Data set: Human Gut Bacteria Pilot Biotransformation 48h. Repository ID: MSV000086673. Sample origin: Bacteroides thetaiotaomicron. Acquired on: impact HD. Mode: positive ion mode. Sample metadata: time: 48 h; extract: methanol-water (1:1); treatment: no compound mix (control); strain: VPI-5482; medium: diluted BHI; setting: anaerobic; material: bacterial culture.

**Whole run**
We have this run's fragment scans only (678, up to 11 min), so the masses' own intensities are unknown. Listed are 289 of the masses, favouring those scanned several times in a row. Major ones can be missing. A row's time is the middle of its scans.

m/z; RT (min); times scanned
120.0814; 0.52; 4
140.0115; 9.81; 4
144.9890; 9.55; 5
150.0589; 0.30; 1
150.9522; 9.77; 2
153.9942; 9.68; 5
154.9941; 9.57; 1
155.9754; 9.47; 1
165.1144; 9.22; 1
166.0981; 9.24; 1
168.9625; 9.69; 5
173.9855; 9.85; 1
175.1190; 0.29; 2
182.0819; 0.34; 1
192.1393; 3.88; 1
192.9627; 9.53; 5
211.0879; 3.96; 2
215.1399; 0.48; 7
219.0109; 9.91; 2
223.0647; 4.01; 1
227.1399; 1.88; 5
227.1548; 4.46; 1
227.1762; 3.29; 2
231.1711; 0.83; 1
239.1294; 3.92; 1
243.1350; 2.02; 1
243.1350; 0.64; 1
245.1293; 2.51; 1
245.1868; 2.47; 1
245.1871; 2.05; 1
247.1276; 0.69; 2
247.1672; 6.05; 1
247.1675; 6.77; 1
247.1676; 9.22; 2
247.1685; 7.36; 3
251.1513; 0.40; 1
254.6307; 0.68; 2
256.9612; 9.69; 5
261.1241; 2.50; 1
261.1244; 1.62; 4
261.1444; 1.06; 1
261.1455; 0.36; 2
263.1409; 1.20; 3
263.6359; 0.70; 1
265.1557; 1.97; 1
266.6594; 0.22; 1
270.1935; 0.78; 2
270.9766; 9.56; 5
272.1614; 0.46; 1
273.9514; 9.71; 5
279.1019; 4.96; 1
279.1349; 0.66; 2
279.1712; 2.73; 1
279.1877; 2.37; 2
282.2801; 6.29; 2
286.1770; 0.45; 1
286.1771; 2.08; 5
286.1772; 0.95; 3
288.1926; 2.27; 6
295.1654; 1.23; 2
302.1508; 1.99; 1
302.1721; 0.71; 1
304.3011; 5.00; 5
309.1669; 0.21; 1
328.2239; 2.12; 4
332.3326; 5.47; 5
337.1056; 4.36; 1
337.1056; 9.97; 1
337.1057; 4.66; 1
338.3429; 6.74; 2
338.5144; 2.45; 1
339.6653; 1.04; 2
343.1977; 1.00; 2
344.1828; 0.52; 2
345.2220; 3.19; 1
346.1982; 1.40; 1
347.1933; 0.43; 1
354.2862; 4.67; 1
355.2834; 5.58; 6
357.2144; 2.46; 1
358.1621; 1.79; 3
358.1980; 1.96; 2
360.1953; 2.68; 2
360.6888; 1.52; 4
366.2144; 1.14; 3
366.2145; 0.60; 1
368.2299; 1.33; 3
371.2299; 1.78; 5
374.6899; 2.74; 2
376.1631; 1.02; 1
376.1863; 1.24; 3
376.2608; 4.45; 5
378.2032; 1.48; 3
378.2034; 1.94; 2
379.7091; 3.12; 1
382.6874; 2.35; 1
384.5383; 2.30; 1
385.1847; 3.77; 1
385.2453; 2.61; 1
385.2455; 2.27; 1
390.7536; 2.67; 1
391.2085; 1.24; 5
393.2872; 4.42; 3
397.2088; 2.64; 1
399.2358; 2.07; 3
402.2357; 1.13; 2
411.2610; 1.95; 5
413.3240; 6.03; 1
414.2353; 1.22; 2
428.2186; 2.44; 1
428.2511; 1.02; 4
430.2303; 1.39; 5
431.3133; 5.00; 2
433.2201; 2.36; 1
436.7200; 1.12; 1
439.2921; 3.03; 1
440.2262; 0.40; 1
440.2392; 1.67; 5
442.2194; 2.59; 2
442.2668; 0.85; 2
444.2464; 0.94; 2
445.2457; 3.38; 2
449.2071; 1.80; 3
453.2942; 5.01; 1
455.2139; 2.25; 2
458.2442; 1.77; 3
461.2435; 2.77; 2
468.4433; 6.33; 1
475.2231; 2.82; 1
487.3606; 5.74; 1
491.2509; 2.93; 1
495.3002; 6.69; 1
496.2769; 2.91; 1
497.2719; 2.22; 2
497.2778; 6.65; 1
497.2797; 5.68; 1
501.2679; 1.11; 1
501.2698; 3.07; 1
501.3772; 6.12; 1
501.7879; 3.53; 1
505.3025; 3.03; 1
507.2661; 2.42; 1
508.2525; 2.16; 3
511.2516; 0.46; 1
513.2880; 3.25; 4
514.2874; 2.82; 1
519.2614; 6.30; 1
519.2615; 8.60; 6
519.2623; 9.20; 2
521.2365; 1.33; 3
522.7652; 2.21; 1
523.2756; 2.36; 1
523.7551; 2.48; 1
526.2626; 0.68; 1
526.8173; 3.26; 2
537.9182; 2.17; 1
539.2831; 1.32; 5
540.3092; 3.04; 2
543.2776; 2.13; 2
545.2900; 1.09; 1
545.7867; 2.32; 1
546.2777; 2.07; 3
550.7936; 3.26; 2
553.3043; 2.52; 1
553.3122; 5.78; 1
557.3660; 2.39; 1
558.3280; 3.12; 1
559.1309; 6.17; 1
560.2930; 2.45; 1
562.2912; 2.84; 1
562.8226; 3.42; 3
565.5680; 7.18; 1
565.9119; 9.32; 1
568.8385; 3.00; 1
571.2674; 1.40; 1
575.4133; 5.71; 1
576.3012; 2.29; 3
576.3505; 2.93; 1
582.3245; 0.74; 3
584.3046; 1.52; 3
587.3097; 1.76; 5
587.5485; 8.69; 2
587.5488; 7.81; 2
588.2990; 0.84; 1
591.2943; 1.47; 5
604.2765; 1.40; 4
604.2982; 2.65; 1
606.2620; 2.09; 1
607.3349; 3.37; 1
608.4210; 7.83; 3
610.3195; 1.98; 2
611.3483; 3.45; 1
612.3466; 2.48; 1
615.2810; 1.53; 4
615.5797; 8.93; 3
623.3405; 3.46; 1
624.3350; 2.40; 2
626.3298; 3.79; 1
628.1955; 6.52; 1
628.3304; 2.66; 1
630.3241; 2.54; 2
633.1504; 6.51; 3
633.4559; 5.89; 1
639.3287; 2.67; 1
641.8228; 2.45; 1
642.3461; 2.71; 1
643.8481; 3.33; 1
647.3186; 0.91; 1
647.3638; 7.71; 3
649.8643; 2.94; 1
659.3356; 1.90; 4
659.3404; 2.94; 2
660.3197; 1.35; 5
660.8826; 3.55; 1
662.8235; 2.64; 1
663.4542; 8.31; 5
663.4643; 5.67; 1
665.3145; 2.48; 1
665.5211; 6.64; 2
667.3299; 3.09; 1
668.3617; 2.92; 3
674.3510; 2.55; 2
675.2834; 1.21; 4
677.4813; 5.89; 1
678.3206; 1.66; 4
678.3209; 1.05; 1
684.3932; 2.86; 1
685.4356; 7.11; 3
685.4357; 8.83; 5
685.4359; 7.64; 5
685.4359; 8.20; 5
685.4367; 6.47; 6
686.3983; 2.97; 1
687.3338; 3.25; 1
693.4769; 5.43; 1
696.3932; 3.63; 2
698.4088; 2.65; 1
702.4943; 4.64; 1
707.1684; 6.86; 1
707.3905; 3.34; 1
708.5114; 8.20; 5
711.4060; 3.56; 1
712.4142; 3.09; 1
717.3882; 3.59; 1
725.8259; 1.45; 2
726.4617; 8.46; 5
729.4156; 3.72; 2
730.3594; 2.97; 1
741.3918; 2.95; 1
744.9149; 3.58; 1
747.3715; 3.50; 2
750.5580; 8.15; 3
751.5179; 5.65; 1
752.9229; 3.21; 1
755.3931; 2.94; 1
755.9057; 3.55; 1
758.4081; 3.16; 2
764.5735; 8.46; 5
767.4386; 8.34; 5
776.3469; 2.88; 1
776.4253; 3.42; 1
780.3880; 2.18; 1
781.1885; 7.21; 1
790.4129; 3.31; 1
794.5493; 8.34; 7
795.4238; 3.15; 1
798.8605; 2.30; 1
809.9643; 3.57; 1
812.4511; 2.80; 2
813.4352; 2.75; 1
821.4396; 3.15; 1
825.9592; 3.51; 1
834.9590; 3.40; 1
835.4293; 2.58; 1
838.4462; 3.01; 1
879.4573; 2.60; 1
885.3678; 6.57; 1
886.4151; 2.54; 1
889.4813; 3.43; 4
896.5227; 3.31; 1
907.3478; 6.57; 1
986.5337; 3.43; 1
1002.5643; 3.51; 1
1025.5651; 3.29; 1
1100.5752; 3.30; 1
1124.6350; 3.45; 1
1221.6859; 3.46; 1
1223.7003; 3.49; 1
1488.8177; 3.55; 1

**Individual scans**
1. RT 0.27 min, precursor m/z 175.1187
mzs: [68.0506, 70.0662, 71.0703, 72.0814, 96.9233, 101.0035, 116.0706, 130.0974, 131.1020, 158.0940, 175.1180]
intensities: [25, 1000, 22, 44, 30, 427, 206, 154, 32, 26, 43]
[M+H]+ of C6H14N4O2; a weak lead is Arginine, NC(N)=NCCCC(N)C(=O)O or something close to it. Class: Carboxylic acids and derivatives.
Peaks: 70.0662: C4H8N+ (C2H7N3O2 lost); 72.0814: C4H10N+ (C2H5N3O2 lost); 116.0706: C5H10NO2+ (CH5N3 lost)
Chance of each structure for C6H14N4O2 [M+H]+: 0.33 Arginine, NC(N)=NCCCC(N)C(=O)O; 0.67 none of these

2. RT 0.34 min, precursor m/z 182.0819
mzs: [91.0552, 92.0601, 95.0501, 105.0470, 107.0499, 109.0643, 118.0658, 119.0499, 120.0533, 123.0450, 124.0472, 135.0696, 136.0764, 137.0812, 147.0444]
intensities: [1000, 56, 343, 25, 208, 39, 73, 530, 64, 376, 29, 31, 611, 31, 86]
Tyrosine, C9H11NO3, [M+H]+, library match (level 2). SMILES NC(Cc1ccc(O)cc1)C(=O)O Could also be 3-Hydroxyphenylalanine (NC(Cc1cccc(O)c1)C(=O)O). Class: Carboxylic acids and derivatives.
Peaks: 91.0552: C7H7+ (C2H5NO3 lost); 95.0501: C6H7O+ (C3H5NO2 lost); 107.0499: C7H7O+ (C2H5NO2 lost); 118.0658: C8H8N+ (CH2O2 + H2O lost); 119.0499: C8H7O+ (CH5NO2 lost); 123.0450: C7H7O2+ (C2H5NO lost); 136.0764: C8H10NO+ (CH2O2 lost); 147.0444: C9H7O2+ (H2O + NH3 lost)

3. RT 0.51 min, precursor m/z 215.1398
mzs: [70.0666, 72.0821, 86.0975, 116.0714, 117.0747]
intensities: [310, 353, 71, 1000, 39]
C10H18N2O3, seen as [M+H]+. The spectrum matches Valylproline, CC(C)C(N)C(=O)N1CCCC1C(=O)O (MSI level 2). Compound class: Organic acids and derivatives > Carboxylic acids and derivatives.
Peaks: 70.0666: C4H8N+ pyrrolinium (proline/pyrrolidine immonium); 72.0821: C4H10N+ valine immonium; 86.0975: C5H12N+ (C5H7NO3 lost); 116.0714: C5H10NO2+ (piece *N1CCCC1C(=O)O)

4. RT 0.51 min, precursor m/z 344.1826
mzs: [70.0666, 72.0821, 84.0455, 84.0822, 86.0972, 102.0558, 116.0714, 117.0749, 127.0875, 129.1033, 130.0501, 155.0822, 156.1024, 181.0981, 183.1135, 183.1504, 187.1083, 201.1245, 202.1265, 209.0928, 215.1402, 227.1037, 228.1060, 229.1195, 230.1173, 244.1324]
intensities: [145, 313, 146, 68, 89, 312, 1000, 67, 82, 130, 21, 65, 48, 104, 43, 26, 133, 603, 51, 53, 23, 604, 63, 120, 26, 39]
[M+H]+ of C15H25N3O6; a weak lead is Glu-Val-Pro, CC(C)C(NC(=O)C(N)CCC(=O)O)C(=O)N1CCCC1C(=O)O or something close to it. Class: Carboxylic acids and derivatives.
Peaks: 70.0666: C4H8N+; 72.0821: C4H10N+; 84.0455: C4H6NO+; 84.0822: C5H10N+; 86.0972: C5H12N+; 102.0558: C4H8NO2+; 116.0714: C5H10NO2+; 127.0875: C6H11N2O+; 129.1033: C6H13N2O+; 155.0822: C7H11N2O2+ (C8H15NO4 lost); 156.1024: C8H14NO2+ (C7H12N2O4 lost); 181.0981: C9H13N2O2+ (C6H13NO4 lost); 183.1135: C9H15N2O2+ (C6H11NO4 lost); 187.1083: C8H15N2O3+ (C7H11NO3 lost); 201.1245: C9H17N2O3+ (C6H9NO3 lost); 209.0928: C10H13N2O3+ (C5H13NO3 lost); 227.1037: C10H15N2O4+ (C5H11NO2 lost); 229.1195: C10H17N2O4+ (C5H9NO2 lost)

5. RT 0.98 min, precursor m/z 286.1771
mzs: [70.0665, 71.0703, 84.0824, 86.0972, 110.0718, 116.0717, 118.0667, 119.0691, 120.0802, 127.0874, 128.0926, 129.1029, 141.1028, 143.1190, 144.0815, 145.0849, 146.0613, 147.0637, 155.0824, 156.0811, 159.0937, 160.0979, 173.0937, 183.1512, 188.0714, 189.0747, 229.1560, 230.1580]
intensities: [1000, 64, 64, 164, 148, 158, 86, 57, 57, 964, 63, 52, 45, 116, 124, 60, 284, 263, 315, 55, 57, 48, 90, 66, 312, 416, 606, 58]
[M+H]+ of C13H23N3O4; a weak lead is Gly-Pro-Ile, CCC(C)C(NC(=O)C1CCCN1C(=O)CN)C(=O)O or something close to it.
Peaks: 70.0665: C4H8N+; 86.0972: C5H12N+; 110.0718: C5H8N3+ (C8H16O4 lost); 116.0717: C5H10NO2+ (C8H14N2O2 lost); 118.0667: C8H8N+; 127.0874: C6H11N2O+ (C7H13NO3 lost); 129.1029: C6H13N2O+ (C7H11NO3 lost); 141.1028: C7H13N2O+ (C6H11NO3 lost); 143.1190: C7H15N2O+ (C6H9NO3 lost); 144.0815: C10H10N+; 146.0613: C9H8NO+; 155.0824: C7H11N2O2+ (C6H13NO2 lost); 156.0811: C11H10N+; 159.0937: C10H11N2+; 160.0979: C7H14NO3+ (C6H10N2O lost); 173.0937: C7H13N2O3+ (C6H11NO lost); 183.1512: C10H19N2O+ (C3H5NO3 lost); 229.1560: C11H21N2O3+ (C2H3NO lost)
Chance of each structure for C13H23N3O4 [M+H]+: 0.20 Gly-Pro-Ile, CCC(C)C(NC(=O)C1CCCN1C(=O)CN)C(=O)O; 0.80 none of these

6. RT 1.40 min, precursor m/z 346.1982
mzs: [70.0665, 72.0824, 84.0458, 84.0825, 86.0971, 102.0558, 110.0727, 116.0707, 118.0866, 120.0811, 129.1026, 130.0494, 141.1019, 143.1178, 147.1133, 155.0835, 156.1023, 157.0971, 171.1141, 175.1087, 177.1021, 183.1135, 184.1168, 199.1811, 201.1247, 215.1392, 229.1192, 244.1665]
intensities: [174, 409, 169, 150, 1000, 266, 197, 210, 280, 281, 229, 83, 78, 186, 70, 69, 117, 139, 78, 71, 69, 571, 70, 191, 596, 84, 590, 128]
[M+H]+ of C15H27N3O6; a weak lead is Glu-Val-Val, CC(C)C(NC(=O)C(NC(=O)C(N)CCC(=O)O)C(C)C)C(=O)O or something close to it.
Peaks: 70.0665: C4H8N+; 84.0458: C4H6NO+; 86.0971: C5H12N+; 102.0558: C4H8NO2+; 110.0727: C5H8N3+; 116.0707: C5H10NO2+; 118.0866: C5H12NO2+; 120.0811: C8H10N+; 129.1026: C6H13N2O+; 147.1133: C6H15N2O2+ (C9H13NO4 lost); 155.0835: C7H11N2O2+ (C8H17NO4 lost); 156.1023: C8H14NO2+ (C7H14N2O4 lost); 171.1141: C8H15N2O2+ (C7H13NO4 lost); 175.1087: C7H15N2O3+ (C8H13NO3 lost); 183.1135: C9H15N2O2+ (C6H13NO4 lost); 199.1811: C11H23N2O+ (C4H5NO5 lost); 201.1247: C9H17N2O3+ (C6H11NO3 lost); 229.1192: C10H17N2O4+ (C5H11NO2 lost); 244.1665: C11H22N3O3+ (C4H6O3 lost)
Chance of each structure for C15H27N3O6 [M+H]+: 0.37 Glu-Val-Val, CC(C)C(NC(=O)C(NC(=O)C(N)CCC(=O)O)C(C)C)C(=O)O; 0.63 none of these

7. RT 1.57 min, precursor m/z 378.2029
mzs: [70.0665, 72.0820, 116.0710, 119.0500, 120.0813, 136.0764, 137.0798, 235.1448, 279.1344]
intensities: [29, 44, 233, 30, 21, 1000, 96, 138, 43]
[M+H]+ of C19H27N3O5; probably Tyr-Val-Pro, CC(C)C(NC(=O)C(N)Cc1ccc(O)cc1)C(=O)N1CCCC1C(=O)O or a near isomer. Class: Carboxylic acids and derivatives.
Peaks: 72.0820: C4H10N+; 116.0710: C5H10NO2+; 136.0764: C8H10NO+; 235.1448: C13H19N2O2+ (C6H9NO3 lost)

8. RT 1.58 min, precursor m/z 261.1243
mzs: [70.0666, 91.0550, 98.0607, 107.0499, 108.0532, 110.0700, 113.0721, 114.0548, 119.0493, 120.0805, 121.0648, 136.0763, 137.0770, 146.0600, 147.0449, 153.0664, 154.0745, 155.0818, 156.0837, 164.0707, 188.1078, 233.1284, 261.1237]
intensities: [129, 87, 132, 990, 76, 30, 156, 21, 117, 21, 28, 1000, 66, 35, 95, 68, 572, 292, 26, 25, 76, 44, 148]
[M+H]+, C14H16N2O3, C1CCN2C(=O)C(Cc3ccc(O)cc3)N=C(O)C12, cyclo(tyrosyl-prolyl) [level 2]. (Carboxylic acids and derivatives).
Peaks: 70.0666: C4H8N+ pyrrolinium (proline/pyrrolidine immonium); 91.0550: C7H7+ benzyl/tropylium; 98.0607: C5H8NO+ (C9H9NO2 lost); 107.0499: C7H7O+ hydroxybenzyl; 113.0721: C5H9N2O+ (C9H8O2 lost); 114.0548: C5H8NO2+ (C9H9NO lost); 119.0493: C8H7O+ (C6H10N2O2 lost); 121.0648: C8H9O+ (C6H8N2O2 lost); 136.0763: C8H10NO+ tyrosine immonium; 147.0449: C9H7O2+ (C5H10N2O lost); 153.0664: C7H9N2O2+ (piece *C1N=C(O)C2CCCN2C1=O); 154.0745: C7H10N2O2+•; 155.0818: C7H11N2O2+ (piece *C1N=C(O)C2CCCN2C1=O); 188.1078: C12H14NO+ (C2H3NO2 lost); 261.1237: C14H17N2O3+ (precursor)

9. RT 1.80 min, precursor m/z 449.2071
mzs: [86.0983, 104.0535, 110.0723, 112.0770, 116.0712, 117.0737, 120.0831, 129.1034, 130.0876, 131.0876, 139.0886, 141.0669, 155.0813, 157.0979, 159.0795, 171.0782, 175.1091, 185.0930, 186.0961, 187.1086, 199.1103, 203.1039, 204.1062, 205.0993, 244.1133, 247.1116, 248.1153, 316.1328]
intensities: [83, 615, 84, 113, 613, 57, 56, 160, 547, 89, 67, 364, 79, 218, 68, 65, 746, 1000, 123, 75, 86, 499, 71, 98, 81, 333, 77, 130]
[M+H]+ of C18H32N4O7S; a weak lead is CSCCC(NC(=O)C(NC(=O)C(N)C(C)O)C(C)O)C(=O)N1CCCC1C(=O)O or something close to it. Class: Carboxylic acids and derivatives.
Peaks: 104.0535: C4H10NS+; 110.0723: C5H8N3+; 112.0770: C6H10NO+; 116.0712: C5H10NO2+; 129.1034: C6H13N2O+; 130.0876: C6H12NO2+; 139.0886: C7H11N2O+; 141.0669: C6H9N2O2+; 157.0979: C7H13N2O2+; 171.0782: C7H11N2O3+; 175.1091: C7H15N2O3+; 185.0930: C8H13N2O3+; 187.1086: C8H15N2O3+; 203.1039: C8H15N2O4+; 205.0993: C11H13N2O2+; 316.1328: C16H18N3O4+

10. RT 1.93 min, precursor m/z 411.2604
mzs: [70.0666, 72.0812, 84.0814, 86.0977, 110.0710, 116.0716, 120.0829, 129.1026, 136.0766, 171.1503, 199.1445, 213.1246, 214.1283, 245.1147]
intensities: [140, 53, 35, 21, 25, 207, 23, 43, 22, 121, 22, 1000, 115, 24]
[M+H]+ of C20H34N4O5; probably CC(C)C(N)C(=O)NC(C(=O)N1CCCC1C(=O)N1CCCC1C(=O)O)C(C)C or a near isomer. Class: Polypeptides.
Peaks: 70.0666: C4H8N+; 72.0812: C4H10N+; 116.0716: C5H10NO2+; 129.1026: C6H13N2O+; 171.1503: C9H19N2O+; 213.1246: C10H17N2O3+ (C10H18N2O2 lost)

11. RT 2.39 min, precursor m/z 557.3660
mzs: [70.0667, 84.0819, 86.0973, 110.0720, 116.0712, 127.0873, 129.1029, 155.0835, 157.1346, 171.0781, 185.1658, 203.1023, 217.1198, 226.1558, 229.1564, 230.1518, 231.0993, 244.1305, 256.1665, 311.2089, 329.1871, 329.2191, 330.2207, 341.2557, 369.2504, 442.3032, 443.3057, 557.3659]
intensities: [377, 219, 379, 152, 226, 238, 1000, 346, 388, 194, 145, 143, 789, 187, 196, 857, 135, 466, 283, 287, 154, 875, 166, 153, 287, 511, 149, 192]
[M+H]+ of C26H48N6O7; a weak lead is CCC(C)C(NC(=O)C(NC(=O)C(CCCCN)NC(=O)C(N)C(C)O)C(C)C)C(=O)N1CCCC1C(=O)O or something close to it.
Peaks: 84.0819: C5H10N+; 86.0973: C5H12N+; 110.0720: C5H8N3+; 116.0712: C5H10NO2+; 127.0873: C6H11N2O+; 129.1029: C6H13N2O+; 155.0835: C7H11N2O2+; 157.1346: C8H17N2O+; 171.0781: C7H11N2O3+; 185.1658: C10H21N2O+; 217.1198: C9H17N2O4+; 226.1558: C11H20N3O2+; 229.1564: C11H21N2O3+; 230.1518: C10H20N3O3+; 231.0993: C9H15N2O5+; 244.1305: C10H18N3O4+; 256.1665: C12H22N3O3+; 329.1871: C16H27NO6+•; 341.2557: C17H33N4O3+; 557.3659: C26H49N6O7+ (precursor)
Chance of each structure for C26H48N6O7 [M+H]+: 0.37 CCC(C)C(NC(=O)C(NC(=O)C(CCCCN)NC(=O)C(N)C(C)O)C(C)C)C(=O)N1CCCC1C(=O)O; 0.63 none of these

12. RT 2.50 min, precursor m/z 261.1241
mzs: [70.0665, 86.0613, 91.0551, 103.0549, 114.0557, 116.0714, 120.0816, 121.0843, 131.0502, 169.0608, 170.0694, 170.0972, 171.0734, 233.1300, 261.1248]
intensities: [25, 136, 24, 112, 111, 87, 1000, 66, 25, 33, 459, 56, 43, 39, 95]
Tentative: cyclo(Phe-4-Hyp) (C14H16N2O3, [M+H]+), O=C1NC(Cc2ccccc2)C(=O)N2CC(O)CC12, or a close isomer. Class: Carboxylic acids and derivatives.
Peaks: 103.0549: C8H7+ (C6H10N2O3 lost); 114.0557: C5H8NO2+ (C9H9NO lost); 120.0816: C8H10N+ (C6H7NO3 lost); 131.0502: C9H7O+ (C5H10N2O2 lost); 170.0694: C7H10N2O3+•; 233.1300: C13H17N2O2+ (CO lost); 261.1248: C14H17N2O3+ (precursor)

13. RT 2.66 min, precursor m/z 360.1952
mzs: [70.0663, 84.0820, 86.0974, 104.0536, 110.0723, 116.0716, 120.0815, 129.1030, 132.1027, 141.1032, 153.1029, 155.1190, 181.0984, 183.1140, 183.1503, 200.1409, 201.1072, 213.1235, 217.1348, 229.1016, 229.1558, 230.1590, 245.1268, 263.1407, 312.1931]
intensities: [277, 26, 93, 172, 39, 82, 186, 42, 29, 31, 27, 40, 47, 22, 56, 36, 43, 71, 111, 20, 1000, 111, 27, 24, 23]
[M+H]+ of C16H29N3O4S; a weak lead is Met-Pro-Ile, CCC(C)C(NC(=O)C1CCCN1C(=O)C(N)CCSC)C(=O)O or something close to it.
Peaks: 70.0663: C4H8N+; 86.0974: C5H12N+; 104.0536: C4H10NS+; 116.0716: C5H10NO2+; 120.0815: C8H10N+; 129.1030: C6H13N2O+; 181.0984: C9H13N2O2+ (C7H17NO2S lost); 183.1503: C10H19N2O+ (C6H11NO3S lost); 201.1072: C9H17N2OS+ (C7H13NO3 lost); 217.1348: C13H17N2O+; 229.1558: C11H21N2O3+ (C5H9NOS lost)
Chance of each structure for C16H29N3O4S [M+H]+: 0.11 Met-Pro-Ile, CCC(C)C(NC(=O)C1CCCN1C(=O)C(N)CCSC)C(=O)O; 0.05 Met-Pro-Leu, CSCCC(N)C(=O)N1CCCC1C(=O)NC(CC(C)C)C(=O)O; 0.84 none of these

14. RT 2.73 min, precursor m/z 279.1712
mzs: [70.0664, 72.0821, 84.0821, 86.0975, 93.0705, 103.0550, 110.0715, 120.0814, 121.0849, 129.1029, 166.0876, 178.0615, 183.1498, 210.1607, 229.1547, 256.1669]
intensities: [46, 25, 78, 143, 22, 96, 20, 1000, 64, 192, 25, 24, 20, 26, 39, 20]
[M+H]+ of C15H22N2O3; a weak lead is H-Leu-Phe-OH, CC(C)CC(N)C(=O)NC(Cc1ccccc1)C(=O)O or something close to it. Class: Carboxylic acids and derivatives.
Peaks: 70.0664: C4H8N+; 84.0821: C5H10N+ (C10H13NO3 lost); 86.0975: C5H12N+ (C10H11NO3 lost); 103.0550: C8H7+ (C7H16N2O3 lost); 120.0814: C8H10N+ (C7H13NO3 lost); 129.1029: C6H13N2O+ (C9H10O2 lost)
Chance of each structure for C15H22N2O3 [M+H]+: 0.30 H-Leu-Phe-OH, CC(C)CC(N)C(=O)NC(Cc1ccccc1)C(=O)O; 0.11 Phenylalanylisoleucine, CCC(C)C(NC(=O)C(N)Cc1ccccc1)C(=O)O; 0.08 H-Ile-Phe, CCC(C)C(N)C(=O)NC(Cc1ccccc1)C(=O)O; 0.03 H-Phe-Leu-OH, CC(C)CC(NC(=O)C(N)Cc1ccccc1)C(=O)O; 0.48 none of these

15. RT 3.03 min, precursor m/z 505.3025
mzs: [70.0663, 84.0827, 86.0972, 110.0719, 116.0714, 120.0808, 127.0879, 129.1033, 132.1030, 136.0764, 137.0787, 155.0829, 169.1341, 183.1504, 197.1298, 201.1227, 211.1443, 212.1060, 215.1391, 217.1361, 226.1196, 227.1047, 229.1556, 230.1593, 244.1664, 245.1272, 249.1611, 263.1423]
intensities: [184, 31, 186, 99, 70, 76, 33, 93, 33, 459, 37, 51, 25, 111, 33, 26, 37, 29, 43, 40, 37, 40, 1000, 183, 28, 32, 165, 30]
[M+H]+ of C26H40N4O6; a weak lead is CCC(C)C(NC(=O)C1CCCN1C(=O)C(NC(=O)C(N)Cc1ccc(O)cc1)C(C)CC)C(=O)O or something close to it.
Peaks: 70.0663: C4H8N+; 86.0972: C5H12N+; 110.0719: C5H8N3+; 116.0714: C5H10NO2+; 120.0808: C8H10N+; 129.1033: C6H13N2O+; 136.0764: C8H10NO+; 155.0829: C7H11N2O2+; 183.1504: C10H19N2O+; 229.1556: C11H21N2O3+; 249.1611: C14H21N2O2+

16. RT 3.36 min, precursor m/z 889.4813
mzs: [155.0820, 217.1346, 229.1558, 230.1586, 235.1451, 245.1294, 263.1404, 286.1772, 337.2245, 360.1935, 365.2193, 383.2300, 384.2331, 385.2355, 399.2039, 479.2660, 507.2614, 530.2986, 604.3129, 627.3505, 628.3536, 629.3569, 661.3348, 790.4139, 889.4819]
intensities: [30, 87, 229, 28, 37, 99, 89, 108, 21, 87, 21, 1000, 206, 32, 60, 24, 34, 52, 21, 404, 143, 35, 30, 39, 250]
[M+H]+ of C46H64N8O10; a weak lead is CCC(C)C(NC(=O)C1CCCN1C(=O)CNC(=O)C1CCCN1C(=O)C(Cc1ccccc1)NC(=O)C1CCCN1C(=O)C(Cc1ccc(O)cc1)NC(=O)C(N)C(C)C)C(=O)O or something close to it. Class: Carboxylic acids and derivatives.
Peaks: 217.1346: C13H17N2O+; 229.1558: C11H21N2O3+; 245.1294: C14H17N2O2+; 263.1404: C14H19N2O3+; 360.1935: C19H26N3O4+; 889.4819: C46H65N8O10+ (precursor)
Chance of each structure for C46H64N8O10 [M+H]+: 0.38 CCC(C)C(NC(=O)C1CCCN1C(=O)CNC(=O)C1CCCN1C(=O)C(Cc1ccccc1)NC(=O)C1CCCN1C(=O)C(Cc1ccc(O)cc1)NC(=O)C(N)C(C)C)C(=O)O; 0.62 none of these

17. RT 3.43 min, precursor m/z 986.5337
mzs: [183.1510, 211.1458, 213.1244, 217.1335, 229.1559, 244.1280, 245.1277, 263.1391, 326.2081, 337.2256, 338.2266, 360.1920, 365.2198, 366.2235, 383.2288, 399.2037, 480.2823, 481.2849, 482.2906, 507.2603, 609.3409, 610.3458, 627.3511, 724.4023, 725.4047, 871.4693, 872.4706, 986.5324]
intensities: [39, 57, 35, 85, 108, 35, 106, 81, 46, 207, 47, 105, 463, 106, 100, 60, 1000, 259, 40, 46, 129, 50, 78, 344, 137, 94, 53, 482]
[M+H]+ of C51H71N9O11; a weak lead is CCC(C)C(NC(=O)C1CCCN1C(=O)CNC(=O)C1CCCN1C(=O)C(Cc1ccccc1)NC(=O)C1CCCN1C(=O)C(Cc1ccc(O)cc1)NC(=O)C(N)C(C)C)C(=O)N1CCCC1C(=O)O or something close to it. Class: Carboxylic acids and derivatives.
Peaks: 211.1458: C11H19N2O2+; 229.1559: C11H21N2O3+; 245.1277: C10H13N8+; 263.1391: C10H15N8O+; 326.2081: C12H24N9O2+; 399.2037: C20H31O8+; 872.4706: C45H62N9O9+ (C6H10O2 lost); 986.5324: C51H72N9O11+ (precursor)

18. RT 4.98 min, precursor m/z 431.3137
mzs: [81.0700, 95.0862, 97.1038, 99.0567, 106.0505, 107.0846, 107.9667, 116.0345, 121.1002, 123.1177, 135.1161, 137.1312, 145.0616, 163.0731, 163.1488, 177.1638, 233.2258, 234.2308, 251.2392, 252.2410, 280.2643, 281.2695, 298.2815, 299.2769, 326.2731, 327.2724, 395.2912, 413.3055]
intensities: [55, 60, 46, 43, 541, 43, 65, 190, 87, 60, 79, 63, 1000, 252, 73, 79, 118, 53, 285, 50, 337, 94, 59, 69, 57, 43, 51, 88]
[M+H]+ of C22H42N2O6; a weak lead is N-3-hydroxy-13-methyl-hexadecanoyl glycyl-serine, CC(C)CCCCCCCCCCCC(O)CC(=O)NCC(=O)NC(CO)C(=O)O or something close to it. Class: Carboxylic acids and derivatives.
Peaks: 81.0700: C6H9+; 95.0862: C7H11+; 99.0567: C4H7N2O+; 106.0505: C3H8NO3+; 116.0345: C4H6NO3+; 123.1177: C9H15+; 145.0616: C5H9N2O3+; 163.0731: C5H11N2O4+; 163.1488: C12H19+; 251.2392: C17H31O+ (C5H12N2O5 lost); 280.2643: C18H34NO+ (C4H9NO5 lost); 413.3055: C22H41N2O5+ (H2O lost)

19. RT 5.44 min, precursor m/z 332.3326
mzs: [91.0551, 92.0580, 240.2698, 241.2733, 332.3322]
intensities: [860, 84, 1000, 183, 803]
[M]+ of C23H42N: Benzyl-dimethyl-tetradecylammonium, CCCCCCCCCCCCCC[N+](C)(C)Cc1ccccc1, or an isomer much like it. Class: Benzene and substituted derivatives.
Peaks: 91.0551: C7H7+; 240.2698: C16H34N+ (C7H8 lost); 332.3322: C23H42N+ (precursor)

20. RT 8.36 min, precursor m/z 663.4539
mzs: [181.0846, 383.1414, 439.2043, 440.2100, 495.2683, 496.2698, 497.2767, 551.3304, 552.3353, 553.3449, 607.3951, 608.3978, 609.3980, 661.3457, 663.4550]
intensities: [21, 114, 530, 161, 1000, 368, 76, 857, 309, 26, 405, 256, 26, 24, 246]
C42H63O4P, seen as [M+H]+. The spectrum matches Tris(2,4-di-tert-butylphenyl)phosphate, CC(C)(C)c1ccc(OP(=O)(Oc2ccc(C(C)(C)C)cc2C(C)(C)C)Oc2ccc(C(C)(C)C)cc2C(C)(C)C)c(C(C)(C)C)c1 (MSI level 2). (Organic acids and derivatives > Organic phosphoric acids and derivatives).
Peaks: 495.2683: C30H40O4P+ (C12H24 lost); 551.3304: C34H48O4P+ (C8H16 lost); 607.3951: C38H56O4P+ (C4H8 lost); 663.4550: C42H64O4P+ (precursor)

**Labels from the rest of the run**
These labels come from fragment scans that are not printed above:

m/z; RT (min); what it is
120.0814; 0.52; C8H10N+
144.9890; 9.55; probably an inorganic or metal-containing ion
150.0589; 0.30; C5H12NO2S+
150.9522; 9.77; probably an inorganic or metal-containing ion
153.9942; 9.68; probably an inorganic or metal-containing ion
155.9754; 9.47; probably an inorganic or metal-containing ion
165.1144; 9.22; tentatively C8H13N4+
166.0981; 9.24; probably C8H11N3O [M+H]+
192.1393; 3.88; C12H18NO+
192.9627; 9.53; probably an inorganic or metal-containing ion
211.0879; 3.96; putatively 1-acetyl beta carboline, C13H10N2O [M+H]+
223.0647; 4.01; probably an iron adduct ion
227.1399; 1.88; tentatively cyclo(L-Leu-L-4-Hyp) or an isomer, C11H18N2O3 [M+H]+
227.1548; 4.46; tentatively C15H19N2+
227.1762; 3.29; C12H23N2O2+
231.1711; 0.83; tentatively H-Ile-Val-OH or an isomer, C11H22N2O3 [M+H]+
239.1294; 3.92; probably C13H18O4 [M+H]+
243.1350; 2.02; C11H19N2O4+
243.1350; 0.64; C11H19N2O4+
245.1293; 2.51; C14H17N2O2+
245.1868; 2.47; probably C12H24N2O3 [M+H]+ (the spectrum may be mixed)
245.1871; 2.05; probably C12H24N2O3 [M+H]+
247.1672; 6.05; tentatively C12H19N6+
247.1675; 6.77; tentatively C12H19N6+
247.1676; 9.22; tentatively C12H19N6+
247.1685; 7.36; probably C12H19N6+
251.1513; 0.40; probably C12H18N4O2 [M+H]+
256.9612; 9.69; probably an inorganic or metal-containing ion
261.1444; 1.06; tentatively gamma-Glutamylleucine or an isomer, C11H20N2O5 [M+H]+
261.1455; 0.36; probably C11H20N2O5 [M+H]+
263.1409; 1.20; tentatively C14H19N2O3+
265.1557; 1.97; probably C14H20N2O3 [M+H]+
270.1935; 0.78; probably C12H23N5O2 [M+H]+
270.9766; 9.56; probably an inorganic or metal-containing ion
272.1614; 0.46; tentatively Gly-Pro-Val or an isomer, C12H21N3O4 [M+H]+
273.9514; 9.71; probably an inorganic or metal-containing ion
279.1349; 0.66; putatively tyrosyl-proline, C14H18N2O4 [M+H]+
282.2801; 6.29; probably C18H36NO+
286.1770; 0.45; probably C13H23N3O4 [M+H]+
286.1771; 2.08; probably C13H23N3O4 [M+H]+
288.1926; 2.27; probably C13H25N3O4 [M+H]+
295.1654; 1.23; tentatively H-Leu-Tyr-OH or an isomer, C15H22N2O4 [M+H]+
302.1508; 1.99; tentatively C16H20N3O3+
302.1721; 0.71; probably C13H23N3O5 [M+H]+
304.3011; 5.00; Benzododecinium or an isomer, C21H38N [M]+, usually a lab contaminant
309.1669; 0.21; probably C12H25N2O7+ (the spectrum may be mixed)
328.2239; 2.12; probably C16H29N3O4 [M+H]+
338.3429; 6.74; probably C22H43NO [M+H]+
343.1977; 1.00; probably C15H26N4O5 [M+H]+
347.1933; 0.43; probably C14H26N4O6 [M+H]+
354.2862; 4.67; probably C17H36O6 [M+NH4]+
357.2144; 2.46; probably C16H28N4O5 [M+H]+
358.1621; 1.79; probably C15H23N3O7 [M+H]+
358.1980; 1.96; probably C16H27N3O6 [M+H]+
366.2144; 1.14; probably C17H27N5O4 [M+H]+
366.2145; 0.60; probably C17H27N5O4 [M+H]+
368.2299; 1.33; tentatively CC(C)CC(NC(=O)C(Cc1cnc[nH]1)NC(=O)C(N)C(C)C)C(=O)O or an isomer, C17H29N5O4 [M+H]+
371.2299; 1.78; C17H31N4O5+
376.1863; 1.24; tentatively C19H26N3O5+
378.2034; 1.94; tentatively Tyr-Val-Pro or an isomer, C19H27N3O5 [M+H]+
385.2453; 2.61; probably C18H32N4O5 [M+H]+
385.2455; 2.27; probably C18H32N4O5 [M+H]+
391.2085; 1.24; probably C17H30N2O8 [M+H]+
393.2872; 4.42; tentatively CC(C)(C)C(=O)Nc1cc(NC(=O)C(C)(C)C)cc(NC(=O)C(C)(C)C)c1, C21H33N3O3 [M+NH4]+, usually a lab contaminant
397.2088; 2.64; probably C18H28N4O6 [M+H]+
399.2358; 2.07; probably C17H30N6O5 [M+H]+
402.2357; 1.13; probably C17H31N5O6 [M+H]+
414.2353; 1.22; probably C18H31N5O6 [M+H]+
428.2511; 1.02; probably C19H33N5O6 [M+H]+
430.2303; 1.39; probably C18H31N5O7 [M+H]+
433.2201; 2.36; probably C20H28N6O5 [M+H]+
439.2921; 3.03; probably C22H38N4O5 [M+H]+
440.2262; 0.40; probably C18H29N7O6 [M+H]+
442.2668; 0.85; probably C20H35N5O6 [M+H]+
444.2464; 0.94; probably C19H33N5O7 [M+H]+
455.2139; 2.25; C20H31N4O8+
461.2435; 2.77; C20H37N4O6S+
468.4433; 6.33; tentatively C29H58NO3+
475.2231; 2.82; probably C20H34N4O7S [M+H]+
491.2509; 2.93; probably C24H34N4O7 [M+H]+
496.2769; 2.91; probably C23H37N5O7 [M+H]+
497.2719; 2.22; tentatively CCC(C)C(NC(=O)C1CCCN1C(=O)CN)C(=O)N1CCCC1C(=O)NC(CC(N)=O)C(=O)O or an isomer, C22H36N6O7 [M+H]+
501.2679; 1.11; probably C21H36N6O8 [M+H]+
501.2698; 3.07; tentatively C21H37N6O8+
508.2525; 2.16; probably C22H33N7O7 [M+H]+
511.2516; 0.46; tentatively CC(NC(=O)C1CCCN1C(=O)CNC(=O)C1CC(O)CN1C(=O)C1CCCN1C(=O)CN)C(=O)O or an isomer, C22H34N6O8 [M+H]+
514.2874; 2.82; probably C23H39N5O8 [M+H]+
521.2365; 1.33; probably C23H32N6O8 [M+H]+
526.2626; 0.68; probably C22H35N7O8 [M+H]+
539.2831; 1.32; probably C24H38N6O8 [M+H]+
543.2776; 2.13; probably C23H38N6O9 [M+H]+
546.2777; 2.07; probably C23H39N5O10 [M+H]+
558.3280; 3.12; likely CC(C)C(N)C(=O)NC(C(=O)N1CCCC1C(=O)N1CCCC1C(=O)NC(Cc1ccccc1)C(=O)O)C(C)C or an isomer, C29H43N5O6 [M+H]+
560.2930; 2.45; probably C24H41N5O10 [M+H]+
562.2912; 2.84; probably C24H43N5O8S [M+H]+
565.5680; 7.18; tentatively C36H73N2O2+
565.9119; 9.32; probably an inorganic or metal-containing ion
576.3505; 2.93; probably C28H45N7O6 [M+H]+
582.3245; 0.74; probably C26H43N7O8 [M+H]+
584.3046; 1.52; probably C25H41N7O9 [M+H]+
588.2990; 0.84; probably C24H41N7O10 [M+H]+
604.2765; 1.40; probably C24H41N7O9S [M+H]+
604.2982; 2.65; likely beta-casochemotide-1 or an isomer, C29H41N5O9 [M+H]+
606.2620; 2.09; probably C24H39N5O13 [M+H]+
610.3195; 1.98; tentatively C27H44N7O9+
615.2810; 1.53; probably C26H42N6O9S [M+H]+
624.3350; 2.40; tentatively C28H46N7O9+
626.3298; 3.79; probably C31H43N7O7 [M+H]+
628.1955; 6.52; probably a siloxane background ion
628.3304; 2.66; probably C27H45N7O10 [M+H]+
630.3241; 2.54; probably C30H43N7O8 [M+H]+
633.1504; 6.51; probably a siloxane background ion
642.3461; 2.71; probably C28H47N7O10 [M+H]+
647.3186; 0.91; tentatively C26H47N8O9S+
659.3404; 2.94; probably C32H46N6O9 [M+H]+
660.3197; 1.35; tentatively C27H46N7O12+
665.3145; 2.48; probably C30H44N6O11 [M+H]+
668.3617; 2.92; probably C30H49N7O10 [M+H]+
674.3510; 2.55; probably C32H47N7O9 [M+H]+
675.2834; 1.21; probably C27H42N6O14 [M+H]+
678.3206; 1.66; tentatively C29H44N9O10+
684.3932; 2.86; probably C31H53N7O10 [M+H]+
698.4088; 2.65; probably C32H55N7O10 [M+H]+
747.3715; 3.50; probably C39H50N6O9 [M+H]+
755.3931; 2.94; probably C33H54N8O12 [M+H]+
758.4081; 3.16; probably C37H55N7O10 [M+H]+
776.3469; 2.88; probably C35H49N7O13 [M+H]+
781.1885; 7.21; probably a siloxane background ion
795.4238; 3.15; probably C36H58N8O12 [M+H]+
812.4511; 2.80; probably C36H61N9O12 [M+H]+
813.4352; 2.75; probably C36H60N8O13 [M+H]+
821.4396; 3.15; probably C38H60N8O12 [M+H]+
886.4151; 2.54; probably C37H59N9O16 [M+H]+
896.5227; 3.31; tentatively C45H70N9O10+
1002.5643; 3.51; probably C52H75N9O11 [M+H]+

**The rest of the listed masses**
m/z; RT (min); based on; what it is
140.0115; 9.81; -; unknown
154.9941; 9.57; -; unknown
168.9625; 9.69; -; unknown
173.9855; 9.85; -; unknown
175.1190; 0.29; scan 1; tentatively Arginine or an isomer, C6H14N4O2 [M+H]+
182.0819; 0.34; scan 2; putatively Tyrosine or an isomer, C9H11NO3 [M+H]+
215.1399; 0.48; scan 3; putatively Valylproline, C10H18N2O3 [M+H]+
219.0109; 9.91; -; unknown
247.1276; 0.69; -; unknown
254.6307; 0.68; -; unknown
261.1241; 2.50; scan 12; tentatively cyclo(Phe-4-Hyp) or an isomer, C14H16N2O3 [M+H]+
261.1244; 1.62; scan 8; putatively cyclo(tyrosyl-prolyl), C14H16N2O3 [M+H]+
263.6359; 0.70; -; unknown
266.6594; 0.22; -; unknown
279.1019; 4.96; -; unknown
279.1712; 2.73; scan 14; tentatively H-Leu-Phe-OH or an isomer, C15H22N2O3 [M+H]+
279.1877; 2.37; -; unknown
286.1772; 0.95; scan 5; tentatively Gly-Pro-Ile or an isomer, C13H23N3O4 [M+H]+
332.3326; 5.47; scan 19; Benzyl-dimethyl-tetradecylammonium or an isomer, C23H42N [M]+, usually a lab contaminant
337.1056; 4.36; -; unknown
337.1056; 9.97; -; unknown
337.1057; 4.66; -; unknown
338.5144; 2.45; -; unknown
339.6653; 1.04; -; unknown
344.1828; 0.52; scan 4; tentatively Glu-Val-Pro or an isomer, C15H25N3O6 [M+H]+
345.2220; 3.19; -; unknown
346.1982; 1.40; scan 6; tentatively Glu-Val-Val or an isomer, C15H27N3O6 [M+H]+
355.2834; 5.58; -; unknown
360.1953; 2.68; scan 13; tentatively Met-Pro-Ile or an isomer, C16H29N3O4S [M+H]+
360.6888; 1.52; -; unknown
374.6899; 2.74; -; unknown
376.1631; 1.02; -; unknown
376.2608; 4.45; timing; probably [M+H]+ of the molecule that gives 393.2872 (C21H33N3O3), usually a lab contaminant
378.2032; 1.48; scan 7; likely Tyr-Val-Pro or an isomer, C19H27N3O5 [M+H]+
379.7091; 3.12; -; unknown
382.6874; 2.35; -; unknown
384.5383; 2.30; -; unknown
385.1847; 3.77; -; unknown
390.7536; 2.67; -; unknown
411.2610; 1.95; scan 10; likely CC(C)C(N)C(=O)NC(C(=O)N1CCCC1C(=O)N1CCCC1C(=O)O)C(C)C or an isomer, C20H34N4O5 [M+H]+
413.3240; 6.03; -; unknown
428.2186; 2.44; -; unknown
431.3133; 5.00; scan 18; tentatively N-3-hydroxy-13-methyl-hexadecanoyl glycyl-serine or an isomer, C22H42N2O6 [M+H]+
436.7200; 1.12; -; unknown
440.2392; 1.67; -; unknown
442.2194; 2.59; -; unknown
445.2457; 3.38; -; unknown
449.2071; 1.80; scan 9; tentatively CSCCC(NC(=O)C(NC(=O)C(N)C(C)O)C(C)O)C(=O)N1CCCC1C(=O)O or an isomer, C18H32N4O7S [M+H]+
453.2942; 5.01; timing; probably [M+Na]+ of the molecule that gives 431.3133 (C22H42N2O6)
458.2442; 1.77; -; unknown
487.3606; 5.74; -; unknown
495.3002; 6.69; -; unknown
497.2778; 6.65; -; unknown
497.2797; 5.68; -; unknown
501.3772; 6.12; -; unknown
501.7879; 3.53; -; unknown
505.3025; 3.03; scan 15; tentatively CCC(C)C(NC(=O)C1CCCN1C(=O)C(NC(=O)C(N)Cc1ccc(O)cc1)C(C)CC)C(=O)O or an isomer, C26H40N4O6 [M+H]+
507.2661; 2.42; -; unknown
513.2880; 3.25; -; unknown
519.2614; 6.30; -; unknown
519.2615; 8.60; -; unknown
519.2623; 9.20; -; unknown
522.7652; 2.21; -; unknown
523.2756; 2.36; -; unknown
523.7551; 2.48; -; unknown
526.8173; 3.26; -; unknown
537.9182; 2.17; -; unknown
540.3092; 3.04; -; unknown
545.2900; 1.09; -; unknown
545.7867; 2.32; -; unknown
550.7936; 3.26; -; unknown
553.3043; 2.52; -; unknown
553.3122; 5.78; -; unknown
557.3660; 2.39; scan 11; tentatively CCC(C)C(NC(=O)C(NC(=O)C(CCCCN)NC(=O)C(N)C(C)O)C(C)C)C(=O)N1CCCC1C(=O)O or an isomer, C26H48N6O7 [M+H]+
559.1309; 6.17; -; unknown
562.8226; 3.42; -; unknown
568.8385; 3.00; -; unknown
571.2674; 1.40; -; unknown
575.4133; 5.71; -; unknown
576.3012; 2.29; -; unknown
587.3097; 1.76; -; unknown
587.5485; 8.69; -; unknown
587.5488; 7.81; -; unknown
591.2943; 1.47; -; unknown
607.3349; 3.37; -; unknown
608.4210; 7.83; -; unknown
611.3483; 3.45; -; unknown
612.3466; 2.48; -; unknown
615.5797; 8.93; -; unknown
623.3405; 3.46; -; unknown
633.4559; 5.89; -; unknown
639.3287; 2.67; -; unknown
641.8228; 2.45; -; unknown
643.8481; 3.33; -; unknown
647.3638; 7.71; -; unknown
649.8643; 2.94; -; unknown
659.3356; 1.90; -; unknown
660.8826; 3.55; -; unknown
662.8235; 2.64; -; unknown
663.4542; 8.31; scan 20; putatively Tris(2,4-di-tert-butylphenyl)phosphate, C42H63O4P [M+H]+, usually a lab contaminant
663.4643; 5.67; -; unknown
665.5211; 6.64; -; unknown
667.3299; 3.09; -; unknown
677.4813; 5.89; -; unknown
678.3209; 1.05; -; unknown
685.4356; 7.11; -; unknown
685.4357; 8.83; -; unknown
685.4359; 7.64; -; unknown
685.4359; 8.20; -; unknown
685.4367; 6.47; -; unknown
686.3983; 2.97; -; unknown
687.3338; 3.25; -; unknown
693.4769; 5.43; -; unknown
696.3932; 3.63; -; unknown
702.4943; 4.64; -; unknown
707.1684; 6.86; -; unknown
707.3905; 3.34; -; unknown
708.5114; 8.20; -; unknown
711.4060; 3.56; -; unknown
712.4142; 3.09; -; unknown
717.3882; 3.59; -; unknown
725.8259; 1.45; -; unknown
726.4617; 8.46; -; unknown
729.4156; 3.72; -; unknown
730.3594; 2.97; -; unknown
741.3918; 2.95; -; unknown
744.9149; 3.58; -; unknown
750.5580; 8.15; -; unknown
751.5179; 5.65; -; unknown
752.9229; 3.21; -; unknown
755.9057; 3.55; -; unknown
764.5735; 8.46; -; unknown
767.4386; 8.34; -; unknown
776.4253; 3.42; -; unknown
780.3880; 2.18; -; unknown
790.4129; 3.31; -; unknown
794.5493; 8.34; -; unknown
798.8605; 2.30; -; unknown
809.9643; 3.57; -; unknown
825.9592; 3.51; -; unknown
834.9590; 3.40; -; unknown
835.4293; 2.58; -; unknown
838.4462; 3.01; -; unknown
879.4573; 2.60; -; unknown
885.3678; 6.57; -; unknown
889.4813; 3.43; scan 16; tentatively CCC(C)C(NC(=O)C1CCCN1C(=O)CNC(=O)C1CCCN1C(=O)C(Cc1ccccc1)NC(=O)C1CCCN1C(=O)C(Cc1ccc(O)cc1)NC(=O)C(N)C(C)C)C(=O)O or an isomer, C46H64N8O10 [M+H]+
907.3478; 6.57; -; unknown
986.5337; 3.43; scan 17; tentatively CCC(C)C(NC(=O)C1CCCN1C(=O)CNC(=O)C1CCCN1C(=O)C(Cc1ccccc1)NC(=O)C1CCCN1C(=O)C(Cc1ccc(O)cc1)NC(=O)C(N)C(C)C)C(=O)N1CCCC1C(=O)O or an isomer, C51H71N9O11 [M+H]+
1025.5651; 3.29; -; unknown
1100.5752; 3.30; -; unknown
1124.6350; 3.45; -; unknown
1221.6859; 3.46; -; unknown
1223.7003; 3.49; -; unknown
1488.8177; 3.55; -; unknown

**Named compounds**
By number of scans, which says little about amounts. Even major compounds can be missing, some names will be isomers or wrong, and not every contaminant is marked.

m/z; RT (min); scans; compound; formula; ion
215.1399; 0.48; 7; putatively Valylproline; C10H18N2O3; [M+H]+
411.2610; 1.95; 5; likely CC(C)C(N)C(=O)NC(C(=O)N1CCCC1C(=O)N1CCCC1C(=O)O)C(C)C or an isomer; C20H34N4O5; [M+H]+
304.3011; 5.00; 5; Benzododecinium or an isomer, usually a lab contaminant; C21H38N; [M]+
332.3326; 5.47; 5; Benzyl-dimethyl-tetradecylammonium or an isomer, usually a lab contaminant; C23H42N; [M]+
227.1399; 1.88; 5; tentatively cyclo(L-Leu-L-4-Hyp) or an isomer; C11H18N2O3; [M+H]+
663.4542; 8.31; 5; putatively Tris(2,4-di-tert-butylphenyl)phosphate, usually a lab contaminant; C42H63O4P; [M+H]+
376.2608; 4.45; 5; tentatively CC(C)(C)C(=O)Nc1cc(NC(=O)C(C)(C)C)cc(NC(=O)C(C)(C)C)c1, usually a lab contaminant; C21H33N3O3; probably [M+H]+
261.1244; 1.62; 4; putatively cyclo(tyrosyl-prolyl); C14H16N2O3; [M+H]+
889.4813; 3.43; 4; tentatively CCC(C)C(NC(=O)C1CCCN1C(=O)CNC(=O)C1CCCN1C(=O)C(Cc1ccccc1)NC(=O)C1CCCN1C(=O)C(Cc1ccc(O)cc1)NC(=O)C(N)C(C)C)C(=O)O or an isomer; C46H64N8O10; [M+H]+
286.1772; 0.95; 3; tentatively Gly-Pro-Ile or an isomer; C13H23N3O4; [M+H]+
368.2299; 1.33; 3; tentatively CC(C)CC(NC(=O)C(Cc1cnc[nH]1)NC(=O)C(N)C(C)C)C(=O)O or an isomer; C17H29N5O4; [M+H]+
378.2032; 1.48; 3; likely Tyr-Val-Pro or an isomer; C19H27N3O5; [M+H]+
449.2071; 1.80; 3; tentatively CSCCC(NC(=O)C(NC(=O)C(N)C(C)O)C(C)O)C(=O)N1CCCC1C(=O)O or an isomer; C18H32N4O7S; [M+H]+
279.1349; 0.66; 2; putatively tyrosyl-proline; C14H18N2O4; [M+H]+
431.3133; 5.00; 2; tentatively N-3-hydroxy-13-methyl-hexadecanoyl glycyl-serine or an isomer; C22H42N2O6; [M+H]+
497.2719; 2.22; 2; tentatively CCC(C)C(NC(=O)C1CCCN1C(=O)CN)C(=O)N1CCCC1C(=O)NC(CC(N)=O)C(=O)O or an isomer; C22H36N6O7; [M+H]+
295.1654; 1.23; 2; tentatively H-Leu-Tyr-OH or an isomer; C15H22N2O4; [M+H]+
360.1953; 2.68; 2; tentatively Met-Pro-Ile or an isomer; C16H29N3O4S; [M+H]+
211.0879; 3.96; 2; putatively 1-acetyl beta carboline; C13H10N2O; [M+H]+
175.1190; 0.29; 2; tentatively Arginine or an isomer; C6H14N4O2; [M+H]+
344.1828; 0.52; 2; tentatively Glu-Val-Pro or an isomer; C15H25N3O6; [M+H]+
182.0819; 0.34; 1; putatively Tyrosine or an isomer; C9H11NO3; [M+H]+
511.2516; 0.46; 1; tentatively CC(NC(=O)C1CCCN1C(=O)CNC(=O)C1CC(O)CN1C(=O)C1CCCN1C(=O)CN)C(=O)O or an isomer; C22H34N6O8; [M+H]+
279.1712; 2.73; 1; tentatively H-Leu-Phe-OH or an isomer; C15H22N2O3; [M+H]+
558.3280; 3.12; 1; likely CC(C)C(N)C(=O)NC(C(=O)N1CCCC1C(=O)N1CCCC1C(=O)NC(Cc1ccccc1)C(=O)O)C(C)C or an isomer; C29H43N5O6; [M+H]+
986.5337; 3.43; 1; tentatively CCC(C)C(NC(=O)C1CCCN1C(=O)CNC(=O)C1CCCN1C(=O)C(Cc1ccccc1)NC(=O)C1CCCN1C(=O)C(Cc1ccc(O)cc1)NC(=O)C(N)C(C)C)C(=O)N1CCCC1C(=O)O or an isomer; C51H71N9O11; [M+H]+
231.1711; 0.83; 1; tentatively H-Ile-Val-OH or an isomer; C11H22N2O3; [M+H]+
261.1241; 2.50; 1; tentatively cyclo(Phe-4-Hyp) or an isomer; C14H16N2O3; [M+H]+
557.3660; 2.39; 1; tentatively CCC(C)C(NC(=O)C(NC(=O)C(CCCCN)NC(=O)C(N)C(C)O)C(C)C)C(=O)N1CCCC1C(=O)O or an isomer; C26H48N6O7; [M+H]+
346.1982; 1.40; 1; tentatively Glu-Val-Val or an isomer; C15H27N3O6; [M+H]+
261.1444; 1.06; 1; tentatively gamma-Glutamylleucine or an isomer; C11H20N2O5; [M+H]+
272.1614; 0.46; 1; tentatively Gly-Pro-Val or an isomer; C12H21N3O4; [M+H]+
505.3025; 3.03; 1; tentatively CCC(C)C(NC(=O)C1CCCN1C(=O)C(NC(=O)C(N)Cc1ccc(O)cc1)C(C)CC)C(=O)O or an isomer; C26H40N4O6; [M+H]+
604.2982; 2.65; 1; likely beta-casochemotide-1 or an isomer; C29H41N5O9; [M+H]+